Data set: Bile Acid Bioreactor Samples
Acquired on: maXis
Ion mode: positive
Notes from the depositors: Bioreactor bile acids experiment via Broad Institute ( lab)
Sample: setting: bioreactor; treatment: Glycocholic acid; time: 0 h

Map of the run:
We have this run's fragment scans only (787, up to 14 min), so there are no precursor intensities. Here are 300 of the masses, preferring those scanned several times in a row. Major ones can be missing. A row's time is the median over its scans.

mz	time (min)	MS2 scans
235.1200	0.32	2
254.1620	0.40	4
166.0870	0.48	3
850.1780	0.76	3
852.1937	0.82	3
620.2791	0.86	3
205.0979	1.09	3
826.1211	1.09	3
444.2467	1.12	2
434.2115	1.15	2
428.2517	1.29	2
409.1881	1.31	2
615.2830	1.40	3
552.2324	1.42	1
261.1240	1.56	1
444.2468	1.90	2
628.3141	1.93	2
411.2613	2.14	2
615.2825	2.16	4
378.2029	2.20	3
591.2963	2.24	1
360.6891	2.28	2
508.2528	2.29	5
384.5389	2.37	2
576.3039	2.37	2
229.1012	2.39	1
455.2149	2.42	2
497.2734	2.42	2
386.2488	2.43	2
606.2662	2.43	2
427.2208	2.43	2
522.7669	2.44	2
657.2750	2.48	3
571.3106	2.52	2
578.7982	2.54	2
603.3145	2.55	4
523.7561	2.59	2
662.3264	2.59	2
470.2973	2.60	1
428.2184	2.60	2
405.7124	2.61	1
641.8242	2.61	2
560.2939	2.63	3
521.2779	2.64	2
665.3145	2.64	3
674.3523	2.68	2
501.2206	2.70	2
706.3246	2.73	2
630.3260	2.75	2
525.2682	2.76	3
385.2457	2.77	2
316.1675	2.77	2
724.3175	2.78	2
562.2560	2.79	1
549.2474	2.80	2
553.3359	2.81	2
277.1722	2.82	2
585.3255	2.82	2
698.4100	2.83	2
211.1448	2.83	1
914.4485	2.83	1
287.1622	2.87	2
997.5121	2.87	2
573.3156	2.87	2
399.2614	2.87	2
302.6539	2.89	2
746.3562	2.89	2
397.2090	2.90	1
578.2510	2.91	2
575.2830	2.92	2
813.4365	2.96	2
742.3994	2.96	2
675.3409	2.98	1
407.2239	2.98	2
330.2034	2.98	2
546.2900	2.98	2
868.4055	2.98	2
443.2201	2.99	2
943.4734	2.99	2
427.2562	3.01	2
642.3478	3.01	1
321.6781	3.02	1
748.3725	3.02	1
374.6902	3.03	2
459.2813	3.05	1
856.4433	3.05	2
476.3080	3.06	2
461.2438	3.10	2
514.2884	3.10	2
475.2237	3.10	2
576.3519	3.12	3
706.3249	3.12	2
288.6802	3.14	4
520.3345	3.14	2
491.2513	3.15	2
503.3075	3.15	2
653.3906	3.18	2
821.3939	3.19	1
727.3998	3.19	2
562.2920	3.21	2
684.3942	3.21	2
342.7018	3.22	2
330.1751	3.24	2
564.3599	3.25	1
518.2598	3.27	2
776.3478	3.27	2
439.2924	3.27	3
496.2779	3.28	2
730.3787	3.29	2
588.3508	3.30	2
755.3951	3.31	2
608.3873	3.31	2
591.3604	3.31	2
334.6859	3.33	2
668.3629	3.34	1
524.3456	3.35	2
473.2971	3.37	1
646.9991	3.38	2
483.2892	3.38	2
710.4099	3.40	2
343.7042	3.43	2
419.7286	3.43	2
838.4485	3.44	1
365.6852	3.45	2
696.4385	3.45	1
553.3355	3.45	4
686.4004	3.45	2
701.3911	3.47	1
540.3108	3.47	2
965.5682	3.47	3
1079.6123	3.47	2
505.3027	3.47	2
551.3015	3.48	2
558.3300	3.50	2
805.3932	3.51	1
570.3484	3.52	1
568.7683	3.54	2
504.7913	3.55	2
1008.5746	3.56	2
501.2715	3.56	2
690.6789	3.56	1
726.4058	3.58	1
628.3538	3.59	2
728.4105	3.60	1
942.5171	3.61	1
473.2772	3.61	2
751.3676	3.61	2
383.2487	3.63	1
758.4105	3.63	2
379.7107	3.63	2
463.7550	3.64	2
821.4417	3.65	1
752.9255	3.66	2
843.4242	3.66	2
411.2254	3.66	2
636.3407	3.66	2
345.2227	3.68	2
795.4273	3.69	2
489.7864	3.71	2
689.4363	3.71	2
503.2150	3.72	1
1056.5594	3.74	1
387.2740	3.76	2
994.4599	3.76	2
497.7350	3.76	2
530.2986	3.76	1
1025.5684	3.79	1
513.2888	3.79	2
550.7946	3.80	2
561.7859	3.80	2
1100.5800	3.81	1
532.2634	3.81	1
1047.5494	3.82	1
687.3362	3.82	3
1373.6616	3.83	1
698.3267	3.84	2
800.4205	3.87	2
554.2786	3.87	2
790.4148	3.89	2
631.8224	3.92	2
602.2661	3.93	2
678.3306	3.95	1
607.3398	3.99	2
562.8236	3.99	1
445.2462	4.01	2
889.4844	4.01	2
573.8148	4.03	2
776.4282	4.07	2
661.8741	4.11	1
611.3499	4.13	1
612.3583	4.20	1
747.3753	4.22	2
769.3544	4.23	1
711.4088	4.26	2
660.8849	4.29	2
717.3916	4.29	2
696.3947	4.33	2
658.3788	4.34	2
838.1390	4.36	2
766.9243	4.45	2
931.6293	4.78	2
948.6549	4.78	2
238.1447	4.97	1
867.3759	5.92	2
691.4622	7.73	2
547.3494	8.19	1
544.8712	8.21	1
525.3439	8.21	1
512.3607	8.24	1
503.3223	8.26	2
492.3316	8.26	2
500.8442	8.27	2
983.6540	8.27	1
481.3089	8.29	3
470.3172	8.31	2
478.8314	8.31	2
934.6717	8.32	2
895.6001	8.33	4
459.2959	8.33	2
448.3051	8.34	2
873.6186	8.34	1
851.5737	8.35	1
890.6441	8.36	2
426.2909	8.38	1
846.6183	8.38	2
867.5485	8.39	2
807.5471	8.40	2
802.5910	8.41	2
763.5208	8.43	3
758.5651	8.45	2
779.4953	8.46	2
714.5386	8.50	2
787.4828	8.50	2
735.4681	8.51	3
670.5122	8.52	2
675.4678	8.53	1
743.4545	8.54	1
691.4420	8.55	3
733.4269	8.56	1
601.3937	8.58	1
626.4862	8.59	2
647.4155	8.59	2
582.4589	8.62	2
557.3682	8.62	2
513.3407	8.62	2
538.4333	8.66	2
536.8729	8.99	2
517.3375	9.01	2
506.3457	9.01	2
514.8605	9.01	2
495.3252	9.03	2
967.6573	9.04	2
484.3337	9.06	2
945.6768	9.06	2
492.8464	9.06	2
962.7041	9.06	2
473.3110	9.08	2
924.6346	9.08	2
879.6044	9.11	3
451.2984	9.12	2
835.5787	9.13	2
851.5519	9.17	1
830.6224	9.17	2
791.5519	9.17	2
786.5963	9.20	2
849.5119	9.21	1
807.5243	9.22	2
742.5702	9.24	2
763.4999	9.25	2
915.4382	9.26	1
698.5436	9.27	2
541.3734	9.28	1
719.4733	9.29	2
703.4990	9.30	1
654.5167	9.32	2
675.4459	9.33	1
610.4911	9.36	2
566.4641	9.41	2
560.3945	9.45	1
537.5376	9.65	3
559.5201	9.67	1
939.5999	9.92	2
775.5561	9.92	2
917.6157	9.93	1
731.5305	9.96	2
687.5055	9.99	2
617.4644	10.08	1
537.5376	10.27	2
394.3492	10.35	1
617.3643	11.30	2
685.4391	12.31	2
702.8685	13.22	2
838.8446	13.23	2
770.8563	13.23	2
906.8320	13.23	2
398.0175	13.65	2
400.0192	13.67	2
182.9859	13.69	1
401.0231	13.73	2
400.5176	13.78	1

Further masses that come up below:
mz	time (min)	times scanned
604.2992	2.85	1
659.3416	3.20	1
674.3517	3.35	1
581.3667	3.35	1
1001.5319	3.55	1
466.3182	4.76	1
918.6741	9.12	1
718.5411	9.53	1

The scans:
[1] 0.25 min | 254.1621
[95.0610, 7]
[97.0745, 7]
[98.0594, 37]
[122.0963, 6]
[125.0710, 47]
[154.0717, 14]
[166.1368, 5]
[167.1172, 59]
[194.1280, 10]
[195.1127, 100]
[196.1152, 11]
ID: [M+H]+ of C11H19N5O2; a weak lead is Verpacamide A, NC(N)=NCCCC1NC(=O)C2CCCN2C1=O or something close to it.
Peak formulas, by exact mass:
- 95.0610 C5H7N2+ (loss of C6H13N3O2)
- 97.0745 C5H9N2+ (loss of C6H11N3O2)
- 98.0594 C5H8NO+ (loss of C6H12N4O)
- 122.0963 C8H12N+ (loss of C3H8N4O2)
- 125.0710 C6H9N2O+ (loss of C5H11N3O)
- 154.0717 C5H8N5O+ (loss of C6H12O)
- 167.1172 C9H15N2O+ (loss of C2H5N3O)
- 194.1280 C10H16N3O+ (loss of CH4N2O)
- 195.1127 C10H15N2O2+ (loss of CH5N3)

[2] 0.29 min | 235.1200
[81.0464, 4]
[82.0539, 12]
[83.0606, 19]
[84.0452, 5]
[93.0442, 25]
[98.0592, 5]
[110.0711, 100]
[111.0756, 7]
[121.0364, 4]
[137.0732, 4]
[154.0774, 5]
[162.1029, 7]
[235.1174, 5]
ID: Level 3: C11H14N4O2 | [M+H]+ | Cyclo(his-pro) or isomer | O=C1NC(Cc2cnc[nH]2)C(=O)N2CCCC12.
Peak formulas, by exact mass:
- 81.0464 C4H5N2+ (loss of C7H10N2O2)
- 83.0606 C4H7N2+ (loss of C7H8N2O2)
- 93.0442 C5H5N2+ (loss of C6H10N2O2)
- 98.0592 C5H8NO+ (loss of C6H7N3O)
- 110.0711 C5H8N3+ (loss of C6H7NO2)
- 162.1029 C9H12N3+ (loss of C2H3NO2)
- 235.1174 C11H15N4O2+ precursor

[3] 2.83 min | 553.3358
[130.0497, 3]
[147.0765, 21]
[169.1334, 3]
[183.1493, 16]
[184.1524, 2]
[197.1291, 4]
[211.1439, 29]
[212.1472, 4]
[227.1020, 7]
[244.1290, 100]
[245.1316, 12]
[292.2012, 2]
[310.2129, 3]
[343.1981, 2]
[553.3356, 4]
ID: [M+H]+ of C26H44N6O7; a weak lead is CC(C)CC(N)C(=O)N1CCCC1C(=O)NC(C(=O)N1CCCC1C(=O)NC(CCC(N)=O)C(=O)O)C(C)C or something close to it.
Peak formulas, by exact mass:
- 147.0765 C5H11N2O3+
- 183.1493 C10H19N2O+
- 197.1291 C10H17N2O2+
- 211.1439 C11H19N2O2+
- 244.1290 C10H18N3O4+
- 553.3356 C26H45N6O7+ precursor

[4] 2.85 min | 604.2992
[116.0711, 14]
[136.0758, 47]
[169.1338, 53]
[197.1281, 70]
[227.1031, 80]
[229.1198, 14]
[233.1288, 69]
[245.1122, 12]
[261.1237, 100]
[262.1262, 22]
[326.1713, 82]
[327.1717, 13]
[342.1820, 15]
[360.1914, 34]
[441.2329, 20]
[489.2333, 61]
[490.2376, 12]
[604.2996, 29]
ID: [M+H]+ of C29H41N5O9; probably beta-casochemotide-1, CC(C)C(NC(=O)C1CCCN1C(=O)C(N)Cc1ccc(O)cc1)C(=O)NC(CCC(=O)O)C(=O)N1CCCC1C(=O)O or a near isomer. Likely class: Polypeptides.
Peak formulas, by exact mass:
- 116.0711 C5H10NO2+
- 136.0758 C8H10NO+
- 169.1338 C9H17N2O+
- 197.1281 C10H17N2O2+
- 227.1031 C10H15N2O4+
- 229.1198 C10H17N2O4+
- 233.1288 C13H17N2O2+
- 261.1237 C14H17N2O3+
- 489.2333 C24H33N4O7+ (loss of C5H9NO2)
- 604.2996 C29H42N5O9+ precursor

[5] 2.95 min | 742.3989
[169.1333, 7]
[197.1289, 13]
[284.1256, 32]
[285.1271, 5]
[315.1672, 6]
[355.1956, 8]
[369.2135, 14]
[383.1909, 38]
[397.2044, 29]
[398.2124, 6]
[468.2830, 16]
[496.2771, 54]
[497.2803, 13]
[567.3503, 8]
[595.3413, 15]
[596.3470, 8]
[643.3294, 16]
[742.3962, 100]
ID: [M+H]+ of C33H55N7O12; a weak lead is CCC(C)C(NC(=O)C(CCC(=O)O)NC(=O)CNC(=O)C1CCCN1C(=O)C(N)C(C)C)C(=O)NC(C(=O)NC(CCC(=O)O)C(=O)O)C(C)C or something close to it.
Peak formulas, by exact mass:
- 169.1333 C9H17N2O+
- 197.1289 C10H17N2O2+
- 643.3294 C28H47N6O11+ (loss of C5H9NO)
- 742.3962 C33H56N7O12+ precursor

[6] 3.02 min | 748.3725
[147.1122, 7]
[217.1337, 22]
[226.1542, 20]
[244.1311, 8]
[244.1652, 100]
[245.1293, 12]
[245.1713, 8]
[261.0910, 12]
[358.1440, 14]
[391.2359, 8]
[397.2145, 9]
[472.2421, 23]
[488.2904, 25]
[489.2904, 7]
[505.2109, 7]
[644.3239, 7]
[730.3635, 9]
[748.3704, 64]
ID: [M+H]+ of C35H53N7O9S; probably CSCCC(NC(=O)C(N)CCC(=O)O)C(=O)N1CCCC1C(=O)NC(Cc1ccccc1)C(=O)N1CCCC1C(=O)NC(CCCCN)C(=O)O or a near isomer.
Peak formulas, by exact mass:
- 147.1122 C6H15N2O2+
- 217.1337 C13H17N2O+
- 226.1542 C11H20N3O2+
- 244.1652 C11H22N3O3+
- 245.1293 C14H17N2O2+
- 730.3635 C35H52N7O8S+ (loss of H2O)
- 748.3704 C35H54N7O9S+ precursor

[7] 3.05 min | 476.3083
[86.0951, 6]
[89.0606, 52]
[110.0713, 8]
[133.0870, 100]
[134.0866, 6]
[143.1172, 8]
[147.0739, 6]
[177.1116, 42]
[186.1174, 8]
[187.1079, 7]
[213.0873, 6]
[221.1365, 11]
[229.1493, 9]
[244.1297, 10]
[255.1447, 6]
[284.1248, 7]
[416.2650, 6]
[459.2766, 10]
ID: Likely decaethylene glycol, OCCOCCOCCOCCOCCOCCOCCOCCOCCOCCO (C20H42O11, [M+NH4]+).
Chance of each structure for C20H42O11 [M+NH4]+:
- decaethylene glycol, OCCOCCOCCOCCOCCOCCOCCOCCOCCOCCO, p=83%
- other, p=17%
Peak formulas, by exact mass:
- 89.0606 C4H9O2+
- 133.0870 C6H13O3+
- 177.1116 C8H17O4+
- 221.1365 C10H21O5+
- 255.1447 C10H23O7+
- 459.2766 C20H43O11+ (loss of NH3)

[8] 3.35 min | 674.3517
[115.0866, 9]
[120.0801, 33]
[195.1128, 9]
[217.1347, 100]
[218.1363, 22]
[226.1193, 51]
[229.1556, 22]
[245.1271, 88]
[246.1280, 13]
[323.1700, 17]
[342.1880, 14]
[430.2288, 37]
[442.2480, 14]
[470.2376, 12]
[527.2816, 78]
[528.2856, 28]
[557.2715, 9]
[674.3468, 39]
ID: [M+H]+ of C32H47N7O9; probably CC(C)C(NC(=O)C(CO)NC(=O)C(CCC(N)=O)NC(=O)C1CCCN1C(=O)C1CCCN1C(=O)C(N)Cc1ccccc1)C(=O)O or a near isomer.
Peak formulas, by exact mass:
- 115.0866 C5H11N2O+
- 120.0801 C8H10N+
- 195.1128 C10H15N2O2+
- 217.1347 C13H17N2O+
- 226.1193 C10H16N3O3+
- 229.1556 C11H21N2O3+
- 674.3468 C32H48N7O9+ precursor

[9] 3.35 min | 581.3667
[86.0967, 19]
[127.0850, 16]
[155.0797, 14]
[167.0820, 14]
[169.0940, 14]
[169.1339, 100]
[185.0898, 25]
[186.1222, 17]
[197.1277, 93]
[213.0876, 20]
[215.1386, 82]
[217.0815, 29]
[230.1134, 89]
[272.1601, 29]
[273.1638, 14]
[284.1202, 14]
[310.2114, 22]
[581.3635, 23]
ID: [M+H]+ of C28H48N6O7; a weak lead is CC(C)CC(NC(=O)C(NC(=O)C1CCCN1)C(C)C)C(=O)NCC(=O)N1CCCC1C(=O)NC(C(=O)O)C(C)C or something close to it.
Chance of each structure for C28H48N6O7 [M+H]+:
- CC(C)CC(NC(=O)C(NC(=O)C1CCCN1)C(C)C)C(=O)NCC(=O)N1CCCC1C(=O)NC(C(=O)O)C(C)C, p=41%
- other, p=59%
Peak formulas, by exact mass:
- 86.0967 C5H12N+
- 167.0820 C8H11N2O2+
- 169.1339 C9H17N2O+
- 197.1277 C10H17N2O2+
- 215.1386 C10H19N2O3+
- 230.1134 C9H16N3O4+
- 581.3635 C28H49N6O7+ precursor

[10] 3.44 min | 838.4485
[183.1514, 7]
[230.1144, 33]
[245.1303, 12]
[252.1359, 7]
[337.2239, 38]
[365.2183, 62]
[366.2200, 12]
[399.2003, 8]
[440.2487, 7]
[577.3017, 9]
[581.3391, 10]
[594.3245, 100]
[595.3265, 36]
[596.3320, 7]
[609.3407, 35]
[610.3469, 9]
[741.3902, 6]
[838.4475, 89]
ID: [M+H]+ of C41H59N9O10; a weak lead is CCC(C)C(NC(=O)C1CCCN1C(=O)CNC(=O)C1CCCN1C(=O)C(Cc1ccccc1)NC(=O)C1CCCN1)C(=O)N1CCCC1C(=O)NC(CC(N)=O)C(=O)O or something close to it.
Peak formulas, by exact mass:
- 183.1514 C10H19N2O+
- 838.4475 C41H60N9O10+ precursor

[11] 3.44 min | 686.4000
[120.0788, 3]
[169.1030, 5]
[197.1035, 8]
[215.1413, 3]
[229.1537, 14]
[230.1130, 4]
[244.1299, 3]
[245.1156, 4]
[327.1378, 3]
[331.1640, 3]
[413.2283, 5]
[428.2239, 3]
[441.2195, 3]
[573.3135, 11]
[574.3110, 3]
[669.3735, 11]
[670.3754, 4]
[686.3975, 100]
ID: [M+H]+ of C33H51N9O7; a weak lead is CCC(C)C(NC(=O)C1CCCN1C(=O)C(Cc1ccccc1)NC(=O)C1CCCN1C(=O)CNC(=O)C(N)CCCNC(=N)N)C(=O)O or something close to it. A better scan would help confirm this.
Peak formulas, by exact mass:
- 441.2195 C17H29N8O6+
- 669.3735 C33H49N8O7+ (loss of NH3)
- 686.3975 C33H52N9O7+ precursor

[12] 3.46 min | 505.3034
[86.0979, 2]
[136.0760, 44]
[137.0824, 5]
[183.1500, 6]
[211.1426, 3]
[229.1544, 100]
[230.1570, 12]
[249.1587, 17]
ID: [M+H]+ of C26H40N4O6; a weak lead is CCC(C)C(NC(=O)C1CCCN1C(=O)C(NC(=O)C(N)Cc1ccc(O)cc1)C(C)CC)C(=O)O or something close to it. Likely class: Polypeptides.
Chance of each structure for C26H40N4O6 [M+H]+:
- CCC(C)C(NC(=O)C1CCCN1C(=O)C(NC(=O)C(N)Cc1ccc(O)cc1)C(C)CC)C(=O)O, p=38%
- CCC(C)C(NC(=O)C1CCCN1C(=O)C(CC(C)C)NC(=O)C(N)Cc1ccc(O)cc1)C(=O)O (in silico), p=3%
- CCC(C)C(NC(=O)C(N)Cc1ccc(O)cc1)C(=O)N1CCCC1C(=O)NC(CC(C)C)C(=O)O (in silico), p=3%
- other, p=56%
Peak formulas, by exact mass:
- 136.0760 C8H10NO+
- 183.1500 C10H19N2O+
- 229.1544 C11H21N2O3+

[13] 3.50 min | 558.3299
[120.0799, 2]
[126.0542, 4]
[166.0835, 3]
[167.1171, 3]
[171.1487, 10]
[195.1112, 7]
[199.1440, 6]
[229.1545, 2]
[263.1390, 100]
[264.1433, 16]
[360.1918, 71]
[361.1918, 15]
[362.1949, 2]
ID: [M+H]+ of C29H43N5O6; probably CC(C)C(N)C(=O)NC(C(=O)N1CCCC1C(=O)N1CCCC1C(=O)NC(Cc1ccccc1)C(=O)O)C(C)C or a near isomer.
Peak formulas, by exact mass:
- 171.1487 C9H19N2O+
- 199.1440 C10H19N2O2+
- 263.1390 C14H19N2O3+
- 361.1918 C18H25N4O4+ (loss of C11H19NO2)

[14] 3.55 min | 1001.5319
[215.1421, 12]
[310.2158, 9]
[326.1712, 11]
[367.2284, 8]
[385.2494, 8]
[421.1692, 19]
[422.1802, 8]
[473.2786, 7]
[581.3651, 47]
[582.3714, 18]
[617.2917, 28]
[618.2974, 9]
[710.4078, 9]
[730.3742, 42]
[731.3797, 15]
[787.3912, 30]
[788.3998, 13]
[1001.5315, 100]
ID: [M+H]+ of C47H72N10O14; a weak lead is CC(C)CC(NC(=O)C(NC(=O)C1CCCN1C(=O)C(CCC(=O)O)NC(=O)C(CCC(N)=O)NC(=O)C(N)Cc1ccc(O)cc1)C(C)C)C(=O)NCC(=O)N1CCCC1C(=O)NC(C(=O)O)C(C)C or something close to it.
Chance of each structure for C47H72N10O14 [M+H]+:
- CC(C)CC(NC(=O)C(NC(=O)C1CCCN1C(=O)C(CCC(=O)O)NC(=O)C(CCC(N)=O)NC(=O)C(N)Cc1ccc(O)cc1)C(C)C)C(=O)NCC(=O)N1CCCC1C(=O)NC(C(=O)O)C(C)C, p=43%
- other, p=57%

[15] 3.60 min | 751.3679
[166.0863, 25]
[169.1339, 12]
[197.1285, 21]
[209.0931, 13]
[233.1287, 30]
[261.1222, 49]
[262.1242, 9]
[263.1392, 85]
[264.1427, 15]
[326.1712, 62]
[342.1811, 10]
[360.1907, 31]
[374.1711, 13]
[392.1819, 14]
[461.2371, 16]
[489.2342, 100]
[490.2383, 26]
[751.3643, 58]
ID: [M+H]+ of C38H50N6O10; probably CC(C)C(NC(=O)C1CCCN1C(=O)C(N)Cc1ccc(O)cc1)C(=O)NC(CCC(=O)O)C(=O)N1CCCC1C(=O)NC(Cc1ccccc1)C(=O)O or a near isomer.
Peak formulas, by exact mass:
- 166.0863 C9H12NO2+
- 169.1339 C9H17N2O+
- 197.1285 C10H17N2O2+
- 209.0931 C10H13N2O3+
- 233.1287 C13H17N2O2+
- 263.1392 C14H19N2O3+
- 751.3643 C38H51N6O10+ precursor

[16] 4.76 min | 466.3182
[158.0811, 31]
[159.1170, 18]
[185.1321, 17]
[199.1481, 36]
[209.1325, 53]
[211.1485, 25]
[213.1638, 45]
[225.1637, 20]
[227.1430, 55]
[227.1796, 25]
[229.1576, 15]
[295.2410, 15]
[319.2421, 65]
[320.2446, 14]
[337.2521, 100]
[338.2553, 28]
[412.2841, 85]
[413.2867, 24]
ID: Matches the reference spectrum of glycocholic acid. Formula C26H43NO6, ion [M+H]+, structure CC(CCC(=O)NCC(=O)O)C1CCC2C3C(O)CC4CC(O)CCC4(C)C3CC(O)C12C.
Peak formulas, by exact mass:
- 158.0811 C7H12NO3+
- 159.1170 C12H15+
- 185.1321 C14H17+
- 199.1481 C15H19+
- 209.1325 C16H17+
- 211.1485 C16H19+
- 213.1638 C16H21+
- 225.1637 C17H21+
- 227.1430 C16H19O+
- 227.1796 C17H23+
- 229.1576 C16H21O+
- 319.2421 C24H31+
- 337.2521 C24H33O+
- 412.2841 C26H38NO3+ (loss of 3 H2O)

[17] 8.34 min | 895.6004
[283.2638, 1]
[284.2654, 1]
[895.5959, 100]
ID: [M+Na]+ of C44H88O16; a weak lead is CCCCCCCCCCCCCCCC(=O)OCCOCCOCCOCCOCCOCCOCCOCCOCCOCCOCCOCCOCCOCCO or something close to it. A better scan would help confirm this.
Peak formulas, by exact mass:
- 283.2638 C18H35O2+
- 895.5959 C44H88NaO16+ precursor

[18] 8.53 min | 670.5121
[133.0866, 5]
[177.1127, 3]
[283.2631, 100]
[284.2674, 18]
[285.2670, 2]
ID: [M+NH4]+ of C34H68O11; probably CCCCCCCCCCCCCCCC(=O)OCCOCCOCCOCCOCCOCCOCCOCCOCCO or a near isomer.
Peak formulas, by exact mass:
- 133.0866 C6H13O3+
- 283.2631 C18H35O2+

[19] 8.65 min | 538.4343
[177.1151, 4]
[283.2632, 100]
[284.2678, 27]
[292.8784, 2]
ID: [M+NH4]+ of C28H56O8; probably CCCCCCCCCCCCCCCC(=O)OCCOCCOCCOCCOCCOCCO or a near isomer.
Peak formulas, by exact mass:
- 283.2632 C18H35O2+

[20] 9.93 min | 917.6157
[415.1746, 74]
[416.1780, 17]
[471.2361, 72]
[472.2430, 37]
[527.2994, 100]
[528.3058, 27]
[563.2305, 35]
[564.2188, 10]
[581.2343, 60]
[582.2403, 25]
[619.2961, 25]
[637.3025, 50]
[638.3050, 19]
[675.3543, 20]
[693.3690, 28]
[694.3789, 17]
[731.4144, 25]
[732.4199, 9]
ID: Tentatively CC(C)(C)c1cc(CCC(=O)OCC(CO)(COC(=O)CCc2cc(C(C)(C)C)c(O)c(C(C)(C)C)c2)COC(=O)CCc2cc(C(C)(C)C)c(O)c(C(C)(C)C)c2)cc(C(C)(C)C)c1O (C56H84O10, [M+H]+). A better scan would help confirm this.
Chance of each structure for C56H84O10 [M+H]+:
- CC(C)(C)c1cc(CCC(=O)OCC(CO)(COC(=O)CCc2cc(C(C)(C)C)c(O)c(C(C)(C)C)c2)COC(=O)CCc2cc(C(C)(C)C)c(O)c(C(C)(C)C)c2)cc(C(C)(C)C)c1O, p=66%
- other, p=34%
Peak formulas, by exact mass:
- 527.2994 C31H43O7+
- 563.2305 C32H35O9+
- 581.2343 C32H37O10+
- 619.2961 C36H43O9+
- 637.3025 C36H45O10+
- 675.3543 C40H51O9+
- 693.3690 C40H53O10+
- 731.4144 C44H59O9+ (loss of C12H26O)

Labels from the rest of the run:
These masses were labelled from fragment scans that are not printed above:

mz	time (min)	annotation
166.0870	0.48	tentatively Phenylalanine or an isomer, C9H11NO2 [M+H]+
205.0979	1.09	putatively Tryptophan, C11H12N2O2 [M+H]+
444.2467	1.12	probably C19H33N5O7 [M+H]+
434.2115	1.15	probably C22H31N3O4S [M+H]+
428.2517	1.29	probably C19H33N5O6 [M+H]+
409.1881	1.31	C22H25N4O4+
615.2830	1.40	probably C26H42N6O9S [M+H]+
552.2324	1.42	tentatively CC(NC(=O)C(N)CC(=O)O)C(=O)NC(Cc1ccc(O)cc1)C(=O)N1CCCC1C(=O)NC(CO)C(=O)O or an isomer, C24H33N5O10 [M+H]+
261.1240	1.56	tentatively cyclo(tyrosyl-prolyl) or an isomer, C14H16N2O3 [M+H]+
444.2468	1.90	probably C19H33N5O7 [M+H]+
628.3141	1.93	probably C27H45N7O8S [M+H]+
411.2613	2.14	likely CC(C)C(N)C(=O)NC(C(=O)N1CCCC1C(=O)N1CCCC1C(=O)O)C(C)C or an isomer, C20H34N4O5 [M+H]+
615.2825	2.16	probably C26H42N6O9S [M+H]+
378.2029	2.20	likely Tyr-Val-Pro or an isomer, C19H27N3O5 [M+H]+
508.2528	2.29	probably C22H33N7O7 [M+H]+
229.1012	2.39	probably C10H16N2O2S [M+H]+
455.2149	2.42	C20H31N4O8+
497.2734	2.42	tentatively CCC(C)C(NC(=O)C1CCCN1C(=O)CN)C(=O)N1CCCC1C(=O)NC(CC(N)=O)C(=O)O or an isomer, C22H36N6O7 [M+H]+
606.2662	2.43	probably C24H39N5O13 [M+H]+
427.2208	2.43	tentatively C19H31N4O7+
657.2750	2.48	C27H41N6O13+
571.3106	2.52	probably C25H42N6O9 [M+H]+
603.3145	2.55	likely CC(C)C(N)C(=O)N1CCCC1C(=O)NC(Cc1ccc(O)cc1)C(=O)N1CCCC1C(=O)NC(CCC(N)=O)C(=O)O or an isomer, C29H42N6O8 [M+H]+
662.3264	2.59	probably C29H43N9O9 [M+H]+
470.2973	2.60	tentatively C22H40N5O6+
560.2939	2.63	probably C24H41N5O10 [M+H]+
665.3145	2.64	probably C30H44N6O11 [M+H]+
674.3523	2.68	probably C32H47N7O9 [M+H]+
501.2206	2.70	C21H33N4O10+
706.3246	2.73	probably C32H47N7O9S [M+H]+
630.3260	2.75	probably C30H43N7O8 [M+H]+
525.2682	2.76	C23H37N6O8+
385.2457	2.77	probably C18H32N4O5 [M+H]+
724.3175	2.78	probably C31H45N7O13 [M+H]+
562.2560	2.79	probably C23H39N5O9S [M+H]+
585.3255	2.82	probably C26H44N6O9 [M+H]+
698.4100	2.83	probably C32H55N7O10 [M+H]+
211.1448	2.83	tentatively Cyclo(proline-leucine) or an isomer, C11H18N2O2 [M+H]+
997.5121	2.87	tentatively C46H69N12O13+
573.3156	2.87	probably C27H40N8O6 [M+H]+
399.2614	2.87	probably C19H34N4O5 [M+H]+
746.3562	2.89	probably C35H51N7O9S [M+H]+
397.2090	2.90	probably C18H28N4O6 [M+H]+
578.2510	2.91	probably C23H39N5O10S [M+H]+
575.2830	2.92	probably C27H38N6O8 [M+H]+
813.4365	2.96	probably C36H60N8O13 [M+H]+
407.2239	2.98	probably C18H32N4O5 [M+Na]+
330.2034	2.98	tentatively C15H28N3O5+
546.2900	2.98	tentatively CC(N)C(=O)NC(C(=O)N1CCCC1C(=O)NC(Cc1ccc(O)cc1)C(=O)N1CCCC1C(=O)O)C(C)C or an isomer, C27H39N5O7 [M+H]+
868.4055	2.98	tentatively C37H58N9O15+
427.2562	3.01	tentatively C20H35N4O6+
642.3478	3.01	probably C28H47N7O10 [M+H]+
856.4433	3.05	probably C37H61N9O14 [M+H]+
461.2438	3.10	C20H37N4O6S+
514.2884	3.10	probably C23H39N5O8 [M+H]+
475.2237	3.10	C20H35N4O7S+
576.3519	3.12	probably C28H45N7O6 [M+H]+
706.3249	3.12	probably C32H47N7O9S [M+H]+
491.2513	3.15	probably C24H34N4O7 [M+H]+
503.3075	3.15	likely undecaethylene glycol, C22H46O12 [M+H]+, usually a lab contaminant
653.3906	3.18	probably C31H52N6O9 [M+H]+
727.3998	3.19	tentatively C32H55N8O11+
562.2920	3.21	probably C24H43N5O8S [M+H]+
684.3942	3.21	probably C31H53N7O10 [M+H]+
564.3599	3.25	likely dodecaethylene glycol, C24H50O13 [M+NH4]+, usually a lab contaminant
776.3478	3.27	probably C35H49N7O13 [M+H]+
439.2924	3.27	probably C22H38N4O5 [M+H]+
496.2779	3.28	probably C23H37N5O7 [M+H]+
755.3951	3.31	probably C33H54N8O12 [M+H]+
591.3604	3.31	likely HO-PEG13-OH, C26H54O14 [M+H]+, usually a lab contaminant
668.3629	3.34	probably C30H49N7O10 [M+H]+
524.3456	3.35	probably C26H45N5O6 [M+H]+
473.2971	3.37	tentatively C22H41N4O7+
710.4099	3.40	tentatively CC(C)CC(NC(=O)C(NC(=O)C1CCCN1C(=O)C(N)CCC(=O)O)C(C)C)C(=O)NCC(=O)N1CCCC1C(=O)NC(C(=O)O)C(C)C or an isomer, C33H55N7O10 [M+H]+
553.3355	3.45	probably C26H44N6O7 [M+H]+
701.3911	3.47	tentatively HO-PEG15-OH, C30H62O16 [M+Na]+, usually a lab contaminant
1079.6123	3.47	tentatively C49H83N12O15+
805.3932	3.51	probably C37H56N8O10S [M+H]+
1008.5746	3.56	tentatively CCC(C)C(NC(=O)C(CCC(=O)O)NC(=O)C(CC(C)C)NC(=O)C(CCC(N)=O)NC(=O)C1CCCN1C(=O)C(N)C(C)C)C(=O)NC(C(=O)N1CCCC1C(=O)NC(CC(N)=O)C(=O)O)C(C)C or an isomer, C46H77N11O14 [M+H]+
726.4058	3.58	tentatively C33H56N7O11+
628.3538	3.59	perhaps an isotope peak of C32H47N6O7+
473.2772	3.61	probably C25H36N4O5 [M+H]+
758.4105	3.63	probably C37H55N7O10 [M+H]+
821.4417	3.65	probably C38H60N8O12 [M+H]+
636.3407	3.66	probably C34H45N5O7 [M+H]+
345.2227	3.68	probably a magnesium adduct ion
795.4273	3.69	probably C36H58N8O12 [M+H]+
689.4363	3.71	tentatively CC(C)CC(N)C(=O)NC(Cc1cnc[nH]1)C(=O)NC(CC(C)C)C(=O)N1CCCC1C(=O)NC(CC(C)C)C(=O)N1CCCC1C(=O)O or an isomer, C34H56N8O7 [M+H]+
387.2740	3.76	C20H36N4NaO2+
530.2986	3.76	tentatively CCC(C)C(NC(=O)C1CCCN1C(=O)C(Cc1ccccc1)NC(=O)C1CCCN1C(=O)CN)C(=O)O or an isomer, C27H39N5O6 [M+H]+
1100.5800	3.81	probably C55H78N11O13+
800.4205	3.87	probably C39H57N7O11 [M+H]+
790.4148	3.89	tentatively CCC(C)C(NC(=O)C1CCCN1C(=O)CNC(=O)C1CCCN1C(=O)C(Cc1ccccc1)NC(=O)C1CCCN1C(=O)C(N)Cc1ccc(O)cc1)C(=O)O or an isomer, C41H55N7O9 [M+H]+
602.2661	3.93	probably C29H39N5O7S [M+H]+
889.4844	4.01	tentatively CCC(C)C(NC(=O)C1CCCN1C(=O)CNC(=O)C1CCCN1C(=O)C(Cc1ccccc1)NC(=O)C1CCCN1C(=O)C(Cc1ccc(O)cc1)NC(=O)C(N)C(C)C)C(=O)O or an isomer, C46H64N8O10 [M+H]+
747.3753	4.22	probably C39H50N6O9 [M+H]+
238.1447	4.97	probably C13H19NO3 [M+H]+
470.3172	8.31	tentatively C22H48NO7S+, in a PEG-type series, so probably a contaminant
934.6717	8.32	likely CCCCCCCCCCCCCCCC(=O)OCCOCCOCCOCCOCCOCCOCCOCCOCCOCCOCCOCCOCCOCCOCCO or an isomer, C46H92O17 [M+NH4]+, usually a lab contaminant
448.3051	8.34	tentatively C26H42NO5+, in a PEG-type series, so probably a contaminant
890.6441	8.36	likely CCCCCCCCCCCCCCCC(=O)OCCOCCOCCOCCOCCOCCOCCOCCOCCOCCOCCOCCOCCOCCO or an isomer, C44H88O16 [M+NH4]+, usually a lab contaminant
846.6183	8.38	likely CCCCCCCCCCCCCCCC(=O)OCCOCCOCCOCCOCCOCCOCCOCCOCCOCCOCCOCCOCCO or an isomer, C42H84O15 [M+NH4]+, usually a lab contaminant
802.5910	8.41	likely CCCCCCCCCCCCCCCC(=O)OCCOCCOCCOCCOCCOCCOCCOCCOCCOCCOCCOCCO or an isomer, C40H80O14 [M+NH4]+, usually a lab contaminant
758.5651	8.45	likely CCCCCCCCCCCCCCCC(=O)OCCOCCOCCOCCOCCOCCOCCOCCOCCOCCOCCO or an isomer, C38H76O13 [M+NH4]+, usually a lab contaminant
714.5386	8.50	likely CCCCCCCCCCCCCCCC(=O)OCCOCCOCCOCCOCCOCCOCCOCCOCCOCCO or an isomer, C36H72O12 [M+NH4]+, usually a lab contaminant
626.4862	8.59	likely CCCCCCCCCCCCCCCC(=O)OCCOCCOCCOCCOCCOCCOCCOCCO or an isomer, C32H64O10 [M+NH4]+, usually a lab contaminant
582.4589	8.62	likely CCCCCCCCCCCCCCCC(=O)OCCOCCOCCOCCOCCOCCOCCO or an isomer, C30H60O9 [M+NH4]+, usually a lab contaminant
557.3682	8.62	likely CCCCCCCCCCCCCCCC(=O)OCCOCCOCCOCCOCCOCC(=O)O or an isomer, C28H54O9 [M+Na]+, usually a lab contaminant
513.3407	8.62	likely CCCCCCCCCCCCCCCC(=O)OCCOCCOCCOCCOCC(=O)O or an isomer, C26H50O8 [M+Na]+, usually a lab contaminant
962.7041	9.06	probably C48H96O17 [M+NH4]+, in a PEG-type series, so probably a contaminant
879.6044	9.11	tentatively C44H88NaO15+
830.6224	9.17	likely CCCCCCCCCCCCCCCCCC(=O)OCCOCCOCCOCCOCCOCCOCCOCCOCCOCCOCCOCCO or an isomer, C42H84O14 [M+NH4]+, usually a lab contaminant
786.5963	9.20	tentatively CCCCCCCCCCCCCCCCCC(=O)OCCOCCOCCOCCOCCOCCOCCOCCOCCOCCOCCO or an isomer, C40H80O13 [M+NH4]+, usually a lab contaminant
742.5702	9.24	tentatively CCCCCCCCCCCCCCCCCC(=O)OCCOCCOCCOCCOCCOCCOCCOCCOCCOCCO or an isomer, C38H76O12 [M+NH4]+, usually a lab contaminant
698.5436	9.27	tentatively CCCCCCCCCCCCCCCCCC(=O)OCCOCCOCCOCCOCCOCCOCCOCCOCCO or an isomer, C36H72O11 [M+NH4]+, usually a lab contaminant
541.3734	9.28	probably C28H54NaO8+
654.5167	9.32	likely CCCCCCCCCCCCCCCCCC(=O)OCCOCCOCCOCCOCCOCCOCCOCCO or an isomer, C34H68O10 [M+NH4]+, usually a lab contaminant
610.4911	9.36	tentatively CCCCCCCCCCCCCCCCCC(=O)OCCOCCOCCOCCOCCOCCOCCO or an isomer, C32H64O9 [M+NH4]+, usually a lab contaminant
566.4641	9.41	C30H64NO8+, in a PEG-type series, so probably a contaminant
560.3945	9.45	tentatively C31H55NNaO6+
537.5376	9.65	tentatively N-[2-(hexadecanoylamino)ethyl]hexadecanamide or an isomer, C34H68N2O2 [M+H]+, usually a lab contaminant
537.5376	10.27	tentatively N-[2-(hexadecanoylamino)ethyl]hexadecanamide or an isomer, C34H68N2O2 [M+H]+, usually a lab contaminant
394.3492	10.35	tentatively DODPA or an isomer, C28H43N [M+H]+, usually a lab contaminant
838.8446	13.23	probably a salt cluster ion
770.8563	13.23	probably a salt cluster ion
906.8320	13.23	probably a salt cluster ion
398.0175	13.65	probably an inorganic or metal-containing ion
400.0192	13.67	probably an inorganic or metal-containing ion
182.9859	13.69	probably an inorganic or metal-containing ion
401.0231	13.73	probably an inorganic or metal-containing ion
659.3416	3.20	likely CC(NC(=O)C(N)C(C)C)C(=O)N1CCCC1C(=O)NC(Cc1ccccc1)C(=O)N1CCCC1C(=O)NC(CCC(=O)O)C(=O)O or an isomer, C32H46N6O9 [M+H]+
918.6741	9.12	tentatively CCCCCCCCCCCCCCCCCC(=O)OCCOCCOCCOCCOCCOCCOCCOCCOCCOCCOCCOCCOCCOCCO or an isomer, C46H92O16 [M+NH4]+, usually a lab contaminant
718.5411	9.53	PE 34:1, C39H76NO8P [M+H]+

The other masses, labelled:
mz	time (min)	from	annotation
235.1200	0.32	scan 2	tentatively Cyclo(his-pro) or an isomer, C11H14N4O2 [M+H]+
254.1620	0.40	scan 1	tentatively Verpacamide A or an isomer, C11H19N5O2 [M+H]+
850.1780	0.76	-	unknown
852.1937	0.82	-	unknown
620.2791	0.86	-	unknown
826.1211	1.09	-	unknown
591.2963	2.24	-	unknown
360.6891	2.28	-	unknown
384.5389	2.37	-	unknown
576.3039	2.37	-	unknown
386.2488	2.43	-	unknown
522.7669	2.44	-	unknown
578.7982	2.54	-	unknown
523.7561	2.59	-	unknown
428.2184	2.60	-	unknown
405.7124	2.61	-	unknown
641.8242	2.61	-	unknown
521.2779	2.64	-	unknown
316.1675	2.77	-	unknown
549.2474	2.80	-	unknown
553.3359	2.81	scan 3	tentatively CC(C)CC(N)C(=O)N1CCCC1C(=O)NC(C(=O)N1CCCC1C(=O)NC(CCC(N)=O)C(=O)O)C(C)C or an isomer, C26H44N6O7 [M+H]+
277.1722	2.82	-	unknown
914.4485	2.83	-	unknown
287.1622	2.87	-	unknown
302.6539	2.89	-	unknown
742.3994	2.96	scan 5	tentatively CCC(C)C(NC(=O)C(CCC(=O)O)NC(=O)CNC(=O)C1CCCN1C(=O)C(N)C(C)C)C(=O)NC(C(=O)NC(CCC(=O)O)C(=O)O)C(C)C or an isomer, C33H55N7O12 [M+H]+
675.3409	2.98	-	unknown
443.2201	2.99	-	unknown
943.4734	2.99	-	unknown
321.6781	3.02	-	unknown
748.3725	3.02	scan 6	likely CSCCC(NC(=O)C(N)CCC(=O)O)C(=O)N1CCCC1C(=O)NC(Cc1ccccc1)C(=O)N1CCCC1C(=O)NC(CCCCN)C(=O)O or an isomer, C35H53N7O9S [M+H]+
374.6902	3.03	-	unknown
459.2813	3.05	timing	probably [M+H]+ of the molecule that gives 476.3080 (likely decaethylene glycol), usually a lab contaminant
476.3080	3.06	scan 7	likely decaethylene glycol, C20H42O11 [M+NH4]+, usually a lab contaminant
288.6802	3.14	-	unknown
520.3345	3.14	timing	probably [M+NH4]+ of the molecule that gives 503.3075 (likely undecaethylene glycol), usually a lab contaminant
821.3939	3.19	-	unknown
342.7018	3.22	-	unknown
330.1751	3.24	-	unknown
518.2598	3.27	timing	probably [M+Na]+ of the molecule that gives 496.2779 (C23H37N5O7)
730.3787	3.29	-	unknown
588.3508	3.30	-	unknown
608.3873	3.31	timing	probably [M+NH4]+ of the molecule that gives 591.3604 (likely HO-PEG13-OH), usually a lab contaminant
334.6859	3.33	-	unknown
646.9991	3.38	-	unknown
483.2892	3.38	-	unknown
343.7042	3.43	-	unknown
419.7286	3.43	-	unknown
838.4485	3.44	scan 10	tentatively CCC(C)C(NC(=O)C1CCCN1C(=O)CNC(=O)C1CCCN1C(=O)C(Cc1ccccc1)NC(=O)C1CCCN1)C(=O)N1CCCC1C(=O)NC(CC(N)=O)C(=O)O or an isomer, C41H59N9O10 [M+H]+
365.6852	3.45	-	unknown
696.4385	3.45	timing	probably [M+NH4]+ of the molecule that gives 701.3911 (tentatively HO-PEG15-OH), usually a lab contaminant
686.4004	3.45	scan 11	tentatively CCC(C)C(NC(=O)C1CCCN1C(=O)C(Cc1ccccc1)NC(=O)C1CCCN1C(=O)CNC(=O)C(N)CCCNC(=N)N)C(=O)O or an isomer, C33H51N9O7 [M+H]+
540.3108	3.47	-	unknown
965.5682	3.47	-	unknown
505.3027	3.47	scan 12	tentatively CCC(C)C(NC(=O)C1CCCN1C(=O)C(NC(=O)C(N)Cc1ccc(O)cc1)C(C)CC)C(=O)O or an isomer, C26H40N4O6 [M+H]+
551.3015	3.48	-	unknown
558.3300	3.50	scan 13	likely CC(C)C(N)C(=O)NC(C(=O)N1CCCC1C(=O)N1CCCC1C(=O)NC(Cc1ccccc1)C(=O)O)C(C)C or an isomer, C29H43N5O6 [M+H]+
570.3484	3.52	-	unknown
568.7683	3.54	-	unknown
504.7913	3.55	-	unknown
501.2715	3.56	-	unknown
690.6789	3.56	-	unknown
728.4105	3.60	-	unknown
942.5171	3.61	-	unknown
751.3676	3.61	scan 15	likely CC(C)C(NC(=O)C1CCCN1C(=O)C(N)Cc1ccc(O)cc1)C(=O)NC(CCC(=O)O)C(=O)N1CCCC1C(=O)NC(Cc1ccccc1)C(=O)O or an isomer, C38H50N6O10 [M+H]+
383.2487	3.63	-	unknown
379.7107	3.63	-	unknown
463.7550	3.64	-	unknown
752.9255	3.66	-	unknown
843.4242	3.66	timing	probably [M+Na]+ of the molecule that gives 821.4417 (C38H60N8O12)
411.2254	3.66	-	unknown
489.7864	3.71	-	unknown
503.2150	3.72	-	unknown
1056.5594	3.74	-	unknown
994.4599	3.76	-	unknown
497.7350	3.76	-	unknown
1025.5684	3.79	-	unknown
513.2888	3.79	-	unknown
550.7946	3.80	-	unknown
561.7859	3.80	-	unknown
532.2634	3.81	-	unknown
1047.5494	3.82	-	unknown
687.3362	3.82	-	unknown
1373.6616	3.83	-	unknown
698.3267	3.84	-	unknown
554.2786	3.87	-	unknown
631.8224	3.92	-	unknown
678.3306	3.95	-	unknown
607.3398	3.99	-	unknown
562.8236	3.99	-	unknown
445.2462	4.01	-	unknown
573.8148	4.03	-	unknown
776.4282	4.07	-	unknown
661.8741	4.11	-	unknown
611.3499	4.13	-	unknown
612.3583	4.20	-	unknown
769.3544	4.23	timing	probably [M+Na]+ of the molecule that gives 747.3753 (C39H50N6O9)
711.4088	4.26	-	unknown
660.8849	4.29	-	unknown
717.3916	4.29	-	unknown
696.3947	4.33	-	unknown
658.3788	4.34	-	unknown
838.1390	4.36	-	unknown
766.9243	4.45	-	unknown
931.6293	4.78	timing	probably [2M+H]+ of the molecule that gives 466.3182 (putatively glycocholic acid)
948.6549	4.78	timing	probably [2M+NH4]+ of the molecule that gives 466.3182 (putatively glycocholic acid)
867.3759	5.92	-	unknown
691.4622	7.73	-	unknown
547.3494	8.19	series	probably a PEG-type polymer or detergent, in a series with steps of C2H4O
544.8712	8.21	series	probably a PEG-type polymer or detergent, in a series with steps of C2H4O
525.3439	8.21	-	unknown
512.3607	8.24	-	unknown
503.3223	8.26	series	probably a PEG-type polymer or detergent, in a series with steps of C2H4O
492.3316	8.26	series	probably a PEG-type polymer or detergent, in a series with steps of C2H4O
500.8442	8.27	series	probably a PEG-type polymer or detergent, in a series with steps of C2H4O
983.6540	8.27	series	probably a PEG-type polymer or detergent, in a series with steps of C2H4O
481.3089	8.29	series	probably a PEG-type polymer or detergent, in a series with steps of C2H4O
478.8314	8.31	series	probably a PEG-type polymer or detergent, in a series with steps of C2H4O
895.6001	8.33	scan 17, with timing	probably [M+Na]+ of the molecule that gives 890.6441 (C44H88O16), usually a lab contaminant
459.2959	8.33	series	probably a PEG-type polymer or detergent, in a series with steps of C2H4O
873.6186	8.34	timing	probably [M+H]+ of the molecule that gives 890.6441 (C44H88O16), usually a lab contaminant
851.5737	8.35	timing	probably [M+Na]+ of the molecule that gives 846.6183 (C42H84O15), usually a lab contaminant
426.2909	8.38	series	probably a PEG-type polymer or detergent, in a series with steps of C2H4O
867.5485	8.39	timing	probably [M+K]+ of the molecule that gives 846.6183 (C42H84O15), usually a lab contaminant
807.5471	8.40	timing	probably [M+Na]+ of the molecule that gives 802.5910 (C40H80O14), usually a lab contaminant
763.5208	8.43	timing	probably [M+Na]+ of the molecule that gives 758.5651 (C38H76O13), usually a lab contaminant
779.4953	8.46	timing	probably [M+K]+ of the molecule that gives 758.5651 (C38H76O13), usually a lab contaminant
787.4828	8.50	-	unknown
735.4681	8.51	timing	probably [M+K]+ of the molecule that gives 714.5386 (C36H72O12), usually a lab contaminant
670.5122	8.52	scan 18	likely CCCCCCCCCCCCCCCC(=O)OCCOCCOCCOCCOCCOCCOCCOCCOCCO or an isomer, C34H68O11 [M+NH4]+, usually a lab contaminant
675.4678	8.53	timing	probably [M+Na]+ of the molecule that gives 670.5122 (C34H68O11), usually a lab contaminant
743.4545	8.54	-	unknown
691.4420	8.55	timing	probably [M+K]+ of the molecule that gives 670.5122 (C34H68O11), usually a lab contaminant
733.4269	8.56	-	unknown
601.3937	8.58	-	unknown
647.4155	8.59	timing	probably [M+K]+ of the molecule that gives 626.4862 (C32H64O10), usually a lab contaminant
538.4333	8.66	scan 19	likely CCCCCCCCCCCCCCCC(=O)OCCOCCOCCOCCOCCOCCO or an isomer, C28H56O8 [M+NH4]+, usually a lab contaminant
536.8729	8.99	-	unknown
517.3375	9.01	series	probably a PEG-type polymer or detergent, in a series with steps of C2H4O
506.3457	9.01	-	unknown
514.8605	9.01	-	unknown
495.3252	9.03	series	probably a PEG-type polymer or detergent, in a series with steps of C2H4O
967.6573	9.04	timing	probably [M+Na]+ of the molecule that gives 962.7041 (C48H96O17), in a PEG-type series, so probably a contaminant
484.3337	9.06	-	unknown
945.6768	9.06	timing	probably [M+H]+ of the molecule that gives 962.7041 (C48H96O17), in a PEG-type series, so probably a contaminant
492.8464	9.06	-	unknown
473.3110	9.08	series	probably a PEG-type polymer or detergent, in a series with steps of C2H4O
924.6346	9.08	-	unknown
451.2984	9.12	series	probably a PEG-type polymer or detergent, in a series with steps of C2H4O
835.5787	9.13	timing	probably [M+Na]+ of the molecule that gives 830.6224 (C42H84O14), usually a lab contaminant
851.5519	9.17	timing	probably [M+K]+ of the molecule that gives 830.6224 (C42H84O14), usually a lab contaminant
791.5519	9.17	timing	probably [M+Na]+ of the molecule that gives 786.5963 (C40H80O13), usually a lab contaminant
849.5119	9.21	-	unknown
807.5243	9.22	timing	probably [M+K]+ of the molecule that gives 786.5963 (C40H80O13), usually a lab contaminant
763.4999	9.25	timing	probably [M+K]+ of the molecule that gives 742.5702 (C38H76O12), usually a lab contaminant
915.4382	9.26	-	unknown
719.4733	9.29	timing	probably [M+K]+ of the molecule that gives 698.5436 (C36H72O11), usually a lab contaminant
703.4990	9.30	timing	probably [M+Na]+ of the molecule that gives 698.5436 (C36H72O11), usually a lab contaminant
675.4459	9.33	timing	probably [M+K]+ of the molecule that gives 654.5167 (C34H68O10), usually a lab contaminant
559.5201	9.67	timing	probably [M+Na]+ of the molecule that gives 537.5376 (tentatively N-[2-(hexadecanoylamino)ethyl]hexadecanamide or an isomer), usually a lab contaminant
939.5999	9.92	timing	probably [M+Na]+ of the molecule that gives 917.6157 (C56H84O10), usually a lab contaminant
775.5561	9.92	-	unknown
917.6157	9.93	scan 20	tentatively CC(C)(C)c1cc(CCC(=O)OCC(CO)(COC(=O)CCc2cc(C(C)(C)C)c(O)c(C(C)(C)C)c2)COC(=O)CCc2cc(C(C)(C)C)c(O)c(C(C)(C)C)c2)cc(C(C)(C)C)c1O, C56H84O10 [M+H]+, usually a lab contaminant
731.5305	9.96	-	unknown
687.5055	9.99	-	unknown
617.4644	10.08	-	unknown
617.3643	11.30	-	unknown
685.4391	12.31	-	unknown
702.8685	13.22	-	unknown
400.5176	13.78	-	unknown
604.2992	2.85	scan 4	likely beta-casochemotide-1 or an isomer, C29H41N5O9 [M+H]+
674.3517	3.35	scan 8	likely CC(C)C(NC(=O)C(CO)NC(=O)C(CCC(N)=O)NC(=O)C1CCCN1C(=O)C1CCCN1C(=O)C(N)Cc1ccccc1)C(=O)O or an isomer, C32H47N7O9 [M+H]+
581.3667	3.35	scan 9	tentatively CC(C)CC(NC(=O)C(NC(=O)C1CCCN1)C(C)C)C(=O)NCC(=O)N1CCCC1C(=O)NC(C(=O)O)C(C)C or an isomer, C28H48N6O7 [M+H]+
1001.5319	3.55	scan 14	tentatively CC(C)CC(NC(=O)C(NC(=O)C1CCCN1C(=O)C(CCC(=O)O)NC(=O)C(CCC(N)=O)NC(=O)C(N)Cc1ccc(O)cc1)C(C)C)C(=O)NCC(=O)N1CCCC1C(=O)NC(C(=O)O)C(C)C or an isomer, C47H72N10O14 [M+H]+
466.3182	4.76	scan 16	putatively glycocholic acid, C26H43NO6 [M+H]+

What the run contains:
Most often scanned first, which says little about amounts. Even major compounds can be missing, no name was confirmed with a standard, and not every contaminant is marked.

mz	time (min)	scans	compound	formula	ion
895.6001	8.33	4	likely CCCCCCCCCCCCCCCC(=O)OCCOCCOCCOCCOCCOCCOCCOCCOCCOCCOCCOCCOCCOCCO or an isomer, usually a lab contaminant	C44H88O16	probably [M+Na]+
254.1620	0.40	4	tentatively Verpacamide A or an isomer	C11H19N5O2	[M+H]+
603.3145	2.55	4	likely CC(C)C(N)C(=O)N1CCCC1C(=O)NC(Cc1ccc(O)cc1)C(=O)N1CCCC1C(=O)NC(CCC(N)=O)C(=O)O or an isomer	C29H42N6O8	[M+H]+
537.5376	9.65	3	tentatively N-[2-(hexadecanoylamino)ethyl]hexadecanamide or an isomer, usually a lab contaminant	C34H68N2O2	[M+H]+
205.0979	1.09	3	putatively Tryptophan	C11H12N2O2	[M+H]+
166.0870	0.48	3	tentatively Phenylalanine or an isomer	C9H11NO2	[M+H]+
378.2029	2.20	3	likely Tyr-Val-Pro or an isomer	C19H27N3O5	[M+H]+
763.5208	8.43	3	likely CCCCCCCCCCCCCCCC(=O)OCCOCCOCCOCCOCCOCCOCCOCCOCCOCCOCCO or an isomer, usually a lab contaminant	C38H76O13	probably [M+Na]+
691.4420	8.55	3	likely CCCCCCCCCCCCCCCC(=O)OCCOCCOCCOCCOCCOCCOCCOCCOCCO or an isomer, usually a lab contaminant	C34H68O11	probably [M+K]+
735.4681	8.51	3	likely CCCCCCCCCCCCCCCC(=O)OCCOCCOCCOCCOCCOCCOCCOCCOCCOCCO or an isomer, usually a lab contaminant	C36H72O12	probably [M+K]+
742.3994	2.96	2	tentatively CCC(C)C(NC(=O)C(CCC(=O)O)NC(=O)CNC(=O)C1CCCN1C(=O)C(N)C(C)C)C(=O)NC(C(=O)NC(CCC(=O)O)C(=O)O)C(C)C or an isomer	C33H55N7O12	[M+H]+
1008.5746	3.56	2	tentatively CCC(C)C(NC(=O)C(CCC(=O)O)NC(=O)C(CC(C)C)NC(=O)C(CCC(N)=O)NC(=O)C1CCCN1C(=O)C(N)C(C)C)C(=O)NC(C(=O)N1CCCC1C(=O)NC(CC(N)=O)C(=O)O)C(C)C or an isomer	C46H77N11O14	[M+H]+
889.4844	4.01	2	tentatively CCC(C)C(NC(=O)C1CCCN1C(=O)CNC(=O)C1CCCN1C(=O)C(Cc1ccccc1)NC(=O)C1CCCN1C(=O)C(Cc1ccc(O)cc1)NC(=O)C(N)C(C)C)C(=O)O or an isomer	C46H64N8O10	[M+H]+
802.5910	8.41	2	likely CCCCCCCCCCCCCCCC(=O)OCCOCCOCCOCCOCCOCCOCCOCCOCCOCCOCCOCCO or an isomer, usually a lab contaminant	C40H80O14	[M+NH4]+
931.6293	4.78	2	putatively glycocholic acid	C26H43NO6	probably [2M+H]+
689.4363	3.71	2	tentatively CC(C)CC(N)C(=O)NC(Cc1cnc[nH]1)C(=O)NC(CC(C)C)C(=O)N1CCCC1C(=O)NC(CC(C)C)C(=O)N1CCCC1C(=O)O or an isomer	C34H56N8O7	[M+H]+
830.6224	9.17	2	likely CCCCCCCCCCCCCCCCCC(=O)OCCOCCOCCOCCOCCOCCOCCOCCOCCOCCOCCOCCO or an isomer, usually a lab contaminant	C42H84O14	[M+NH4]+
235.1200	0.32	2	tentatively Cyclo(his-pro) or an isomer	C11H14N4O2	[M+H]+
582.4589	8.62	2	likely CCCCCCCCCCCCCCCC(=O)OCCOCCOCCOCCOCCOCCOCCO or an isomer, usually a lab contaminant	C30H60O9	[M+NH4]+
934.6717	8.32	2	likely CCCCCCCCCCCCCCCC(=O)OCCOCCOCCOCCOCCOCCOCCOCCOCCOCCOCCOCCOCCOCCOCCO or an isomer, usually a lab contaminant	C46H92O17	[M+NH4]+
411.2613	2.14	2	likely CC(C)C(N)C(=O)NC(C(=O)N1CCCC1C(=O)N1CCCC1C(=O)O)C(C)C or an isomer	C20H34N4O5	[M+H]+
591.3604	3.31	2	likely HO-PEG13-OH, usually a lab contaminant	C26H54O14	[M+H]+
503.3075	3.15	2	likely undecaethylene glycol, usually a lab contaminant	C22H46O12	[M+H]+
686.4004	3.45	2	tentatively CCC(C)C(NC(=O)C1CCCN1C(=O)C(Cc1ccccc1)NC(=O)C1CCCN1C(=O)CNC(=O)C(N)CCCNC(=N)N)C(=O)O or an isomer	C33H51N9O7	[M+H]+
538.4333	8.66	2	likely CCCCCCCCCCCCCCCC(=O)OCCOCCOCCOCCOCCOCCO or an isomer, usually a lab contaminant	C28H56O8	[M+NH4]+
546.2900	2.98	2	tentatively CC(N)C(=O)NC(C(=O)N1CCCC1C(=O)NC(Cc1ccc(O)cc1)C(=O)N1CCCC1C(=O)O)C(C)C or an isomer	C27H39N5O7	[M+H]+
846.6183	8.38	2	likely CCCCCCCCCCCCCCCC(=O)OCCOCCOCCOCCOCCOCCOCCOCCOCCOCCOCCOCCOCCO or an isomer, usually a lab contaminant	C42H84O15	[M+NH4]+
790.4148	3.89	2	tentatively CCC(C)C(NC(=O)C1CCCN1C(=O)CNC(=O)C1CCCN1C(=O)C(Cc1ccccc1)NC(=O)C1CCCN1C(=O)C(N)Cc1ccc(O)cc1)C(=O)O or an isomer	C41H55N7O9	[M+H]+
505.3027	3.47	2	tentatively CCC(C)C(NC(=O)C1CCCN1C(=O)C(NC(=O)C(N)Cc1ccc(O)cc1)C(C)CC)C(=O)O or an isomer	C26H40N4O6	[M+H]+
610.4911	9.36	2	tentatively CCCCCCCCCCCCCCCCCC(=O)OCCOCCOCCOCCOCCOCCOCCO or an isomer, usually a lab contaminant	C32H64O9	[M+NH4]+
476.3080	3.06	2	likely decaethylene glycol, usually a lab contaminant	C20H42O11	[M+NH4]+
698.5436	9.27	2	tentatively CCCCCCCCCCCCCCCCCC(=O)OCCOCCOCCOCCOCCOCCOCCOCCOCCO or an isomer, usually a lab contaminant	C36H72O11	[M+NH4]+
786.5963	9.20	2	tentatively CCCCCCCCCCCCCCCCCC(=O)OCCOCCOCCOCCOCCOCCOCCOCCOCCOCCOCCO or an isomer, usually a lab contaminant	C40H80O13	[M+NH4]+
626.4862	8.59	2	likely CCCCCCCCCCCCCCCC(=O)OCCOCCOCCOCCOCCOCCOCCOCCO or an isomer, usually a lab contaminant	C32H64O10	[M+NH4]+
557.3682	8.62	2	likely CCCCCCCCCCCCCCCC(=O)OCCOCCOCCOCCOCCOCC(=O)O or an isomer, usually a lab contaminant	C28H54O9	[M+Na]+
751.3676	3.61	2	likely CC(C)C(NC(=O)C1CCCN1C(=O)C(N)Cc1ccc(O)cc1)C(=O)NC(CCC(=O)O)C(=O)N1CCCC1C(=O)NC(Cc1ccccc1)C(=O)O or an isomer	C38H50N6O10	[M+H]+
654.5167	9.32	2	likely CCCCCCCCCCCCCCCCCC(=O)OCCOCCOCCOCCOCCOCCOCCOCCO or an isomer, usually a lab contaminant	C34H68O10	[M+NH4]+
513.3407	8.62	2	likely CCCCCCCCCCCCCCCC(=O)OCCOCCOCCOCCOCC(=O)O or an isomer, usually a lab contaminant	C26H50O8	[M+Na]+
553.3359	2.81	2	tentatively CC(C)CC(N)C(=O)N1CCCC1C(=O)NC(C(=O)N1CCCC1C(=O)NC(CCC(N)=O)C(=O)O)C(C)C or an isomer	C26H44N6O7	[M+H]+
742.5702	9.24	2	tentatively CCCCCCCCCCCCCCCCCC(=O)OCCOCCOCCOCCOCCOCCOCCOCCOCCOCCO or an isomer, usually a lab contaminant	C38H76O12	[M+NH4]+
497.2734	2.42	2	tentatively CCC(C)C(NC(=O)C1CCCN1C(=O)CN)C(=O)N1CCCC1C(=O)NC(CC(N)=O)C(=O)O or an isomer	C22H36N6O7	[M+H]+
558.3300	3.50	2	likely CC(C)C(N)C(=O)NC(C(=O)N1CCCC1C(=O)N1CCCC1C(=O)NC(Cc1ccccc1)C(=O)O)C(C)C or an isomer	C29H43N5O6	[M+H]+
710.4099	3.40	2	tentatively CC(C)CC(NC(=O)C(NC(=O)C1CCCN1C(=O)C(N)CCC(=O)O)C(C)C)C(=O)NCC(=O)N1CCCC1C(=O)NC(C(=O)O)C(C)C or an isomer	C33H55N7O10	[M+H]+
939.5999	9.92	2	tentatively CC(C)(C)c1cc(CCC(=O)OCC(CO)(COC(=O)CCc2cc(C(C)(C)C)c(O)c(C(C)(C)C)c2)COC(=O)CCc2cc(C(C)(C)C)c(O)c(C(C)(C)C)c2)cc(C(C)(C)C)c1O, usually a lab contaminant	C56H84O10	probably [M+Na]+
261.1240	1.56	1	tentatively cyclo(tyrosyl-prolyl) or an isomer	C14H16N2O3	[M+H]+
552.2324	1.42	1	tentatively CC(NC(=O)C(N)CC(=O)O)C(=O)NC(Cc1ccc(O)cc1)C(=O)N1CCCC1C(=O)NC(CO)C(=O)O or an isomer	C24H33N5O10	[M+H]+
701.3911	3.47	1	tentatively HO-PEG15-OH, usually a lab contaminant	C30H62O16	[M+Na]+
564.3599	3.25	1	likely dodecaethylene glycol, usually a lab contaminant	C24H50O13	[M+NH4]+
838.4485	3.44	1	tentatively CCC(C)C(NC(=O)C1CCCN1C(=O)CNC(=O)C1CCCN1C(=O)C(Cc1ccccc1)NC(=O)C1CCCN1)C(=O)N1CCCC1C(=O)NC(CC(N)=O)C(=O)O or an isomer	C41H59N9O10	[M+H]+
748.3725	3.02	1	likely CSCCC(NC(=O)C(N)CCC(=O)O)C(=O)N1CCCC1C(=O)NC(Cc1ccccc1)C(=O)N1CCCC1C(=O)NC(CCCCN)C(=O)O or an isomer	C35H53N7O9S	[M+H]+
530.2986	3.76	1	tentatively CCC(C)C(NC(=O)C1CCCN1C(=O)C(Cc1ccccc1)NC(=O)C1CCCN1C(=O)CN)C(=O)O or an isomer	C27H39N5O6	[M+H]+
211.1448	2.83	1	tentatively Cyclo(proline-leucine) or an isomer	C11H18N2O2	[M+H]+
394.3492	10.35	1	tentatively DODPA or an isomer, usually a lab contaminant	C28H43N	[M+H]+
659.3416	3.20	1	likely CC(NC(=O)C(N)C(C)C)C(=O)N1CCCC1C(=O)NC(Cc1ccccc1)C(=O)N1CCCC1C(=O)NC(CCC(=O)O)C(=O)O or an isomer	C32H46N6O9	[M+H]+
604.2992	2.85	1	likely beta-casochemotide-1 or an isomer	C29H41N5O9	[M+H]+
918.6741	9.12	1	tentatively CCCCCCCCCCCCCCCCCC(=O)OCCOCCOCCOCCOCCOCCOCCOCCOCCOCCOCCOCCOCCOCCO or an isomer, usually a lab contaminant	C46H92O16	[M+NH4]+
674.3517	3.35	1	likely CC(C)C(NC(=O)C(CO)NC(=O)C(CCC(N)=O)NC(=O)C1CCCN1C(=O)C1CCCN1C(=O)C(N)Cc1ccccc1)C(=O)O or an isomer	C32H47N7O9	[M+H]+
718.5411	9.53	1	PE 34:1	C39H76NO8P	[M+H]+
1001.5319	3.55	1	tentatively CC(C)CC(NC(=O)C(NC(=O)C1CCCN1C(=O)C(CCC(=O)O)NC(=O)C(CCC(N)=O)NC(=O)C(N)Cc1ccc(O)cc1)C(C)C)C(=O)NCC(=O)N1CCCC1C(=O)NC(C(=O)O)C(C)C or an isomer	C47H72N10O14	[M+H]+
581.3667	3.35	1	tentatively CC(C)CC(NC(=O)C(NC(=O)C1CCCN1)C(C)C)C(=O)NCC(=O)N1CCCC1C(=O)NC(C(=O)O)C(C)C or an isomer	C28H48N6O7	[M+H]+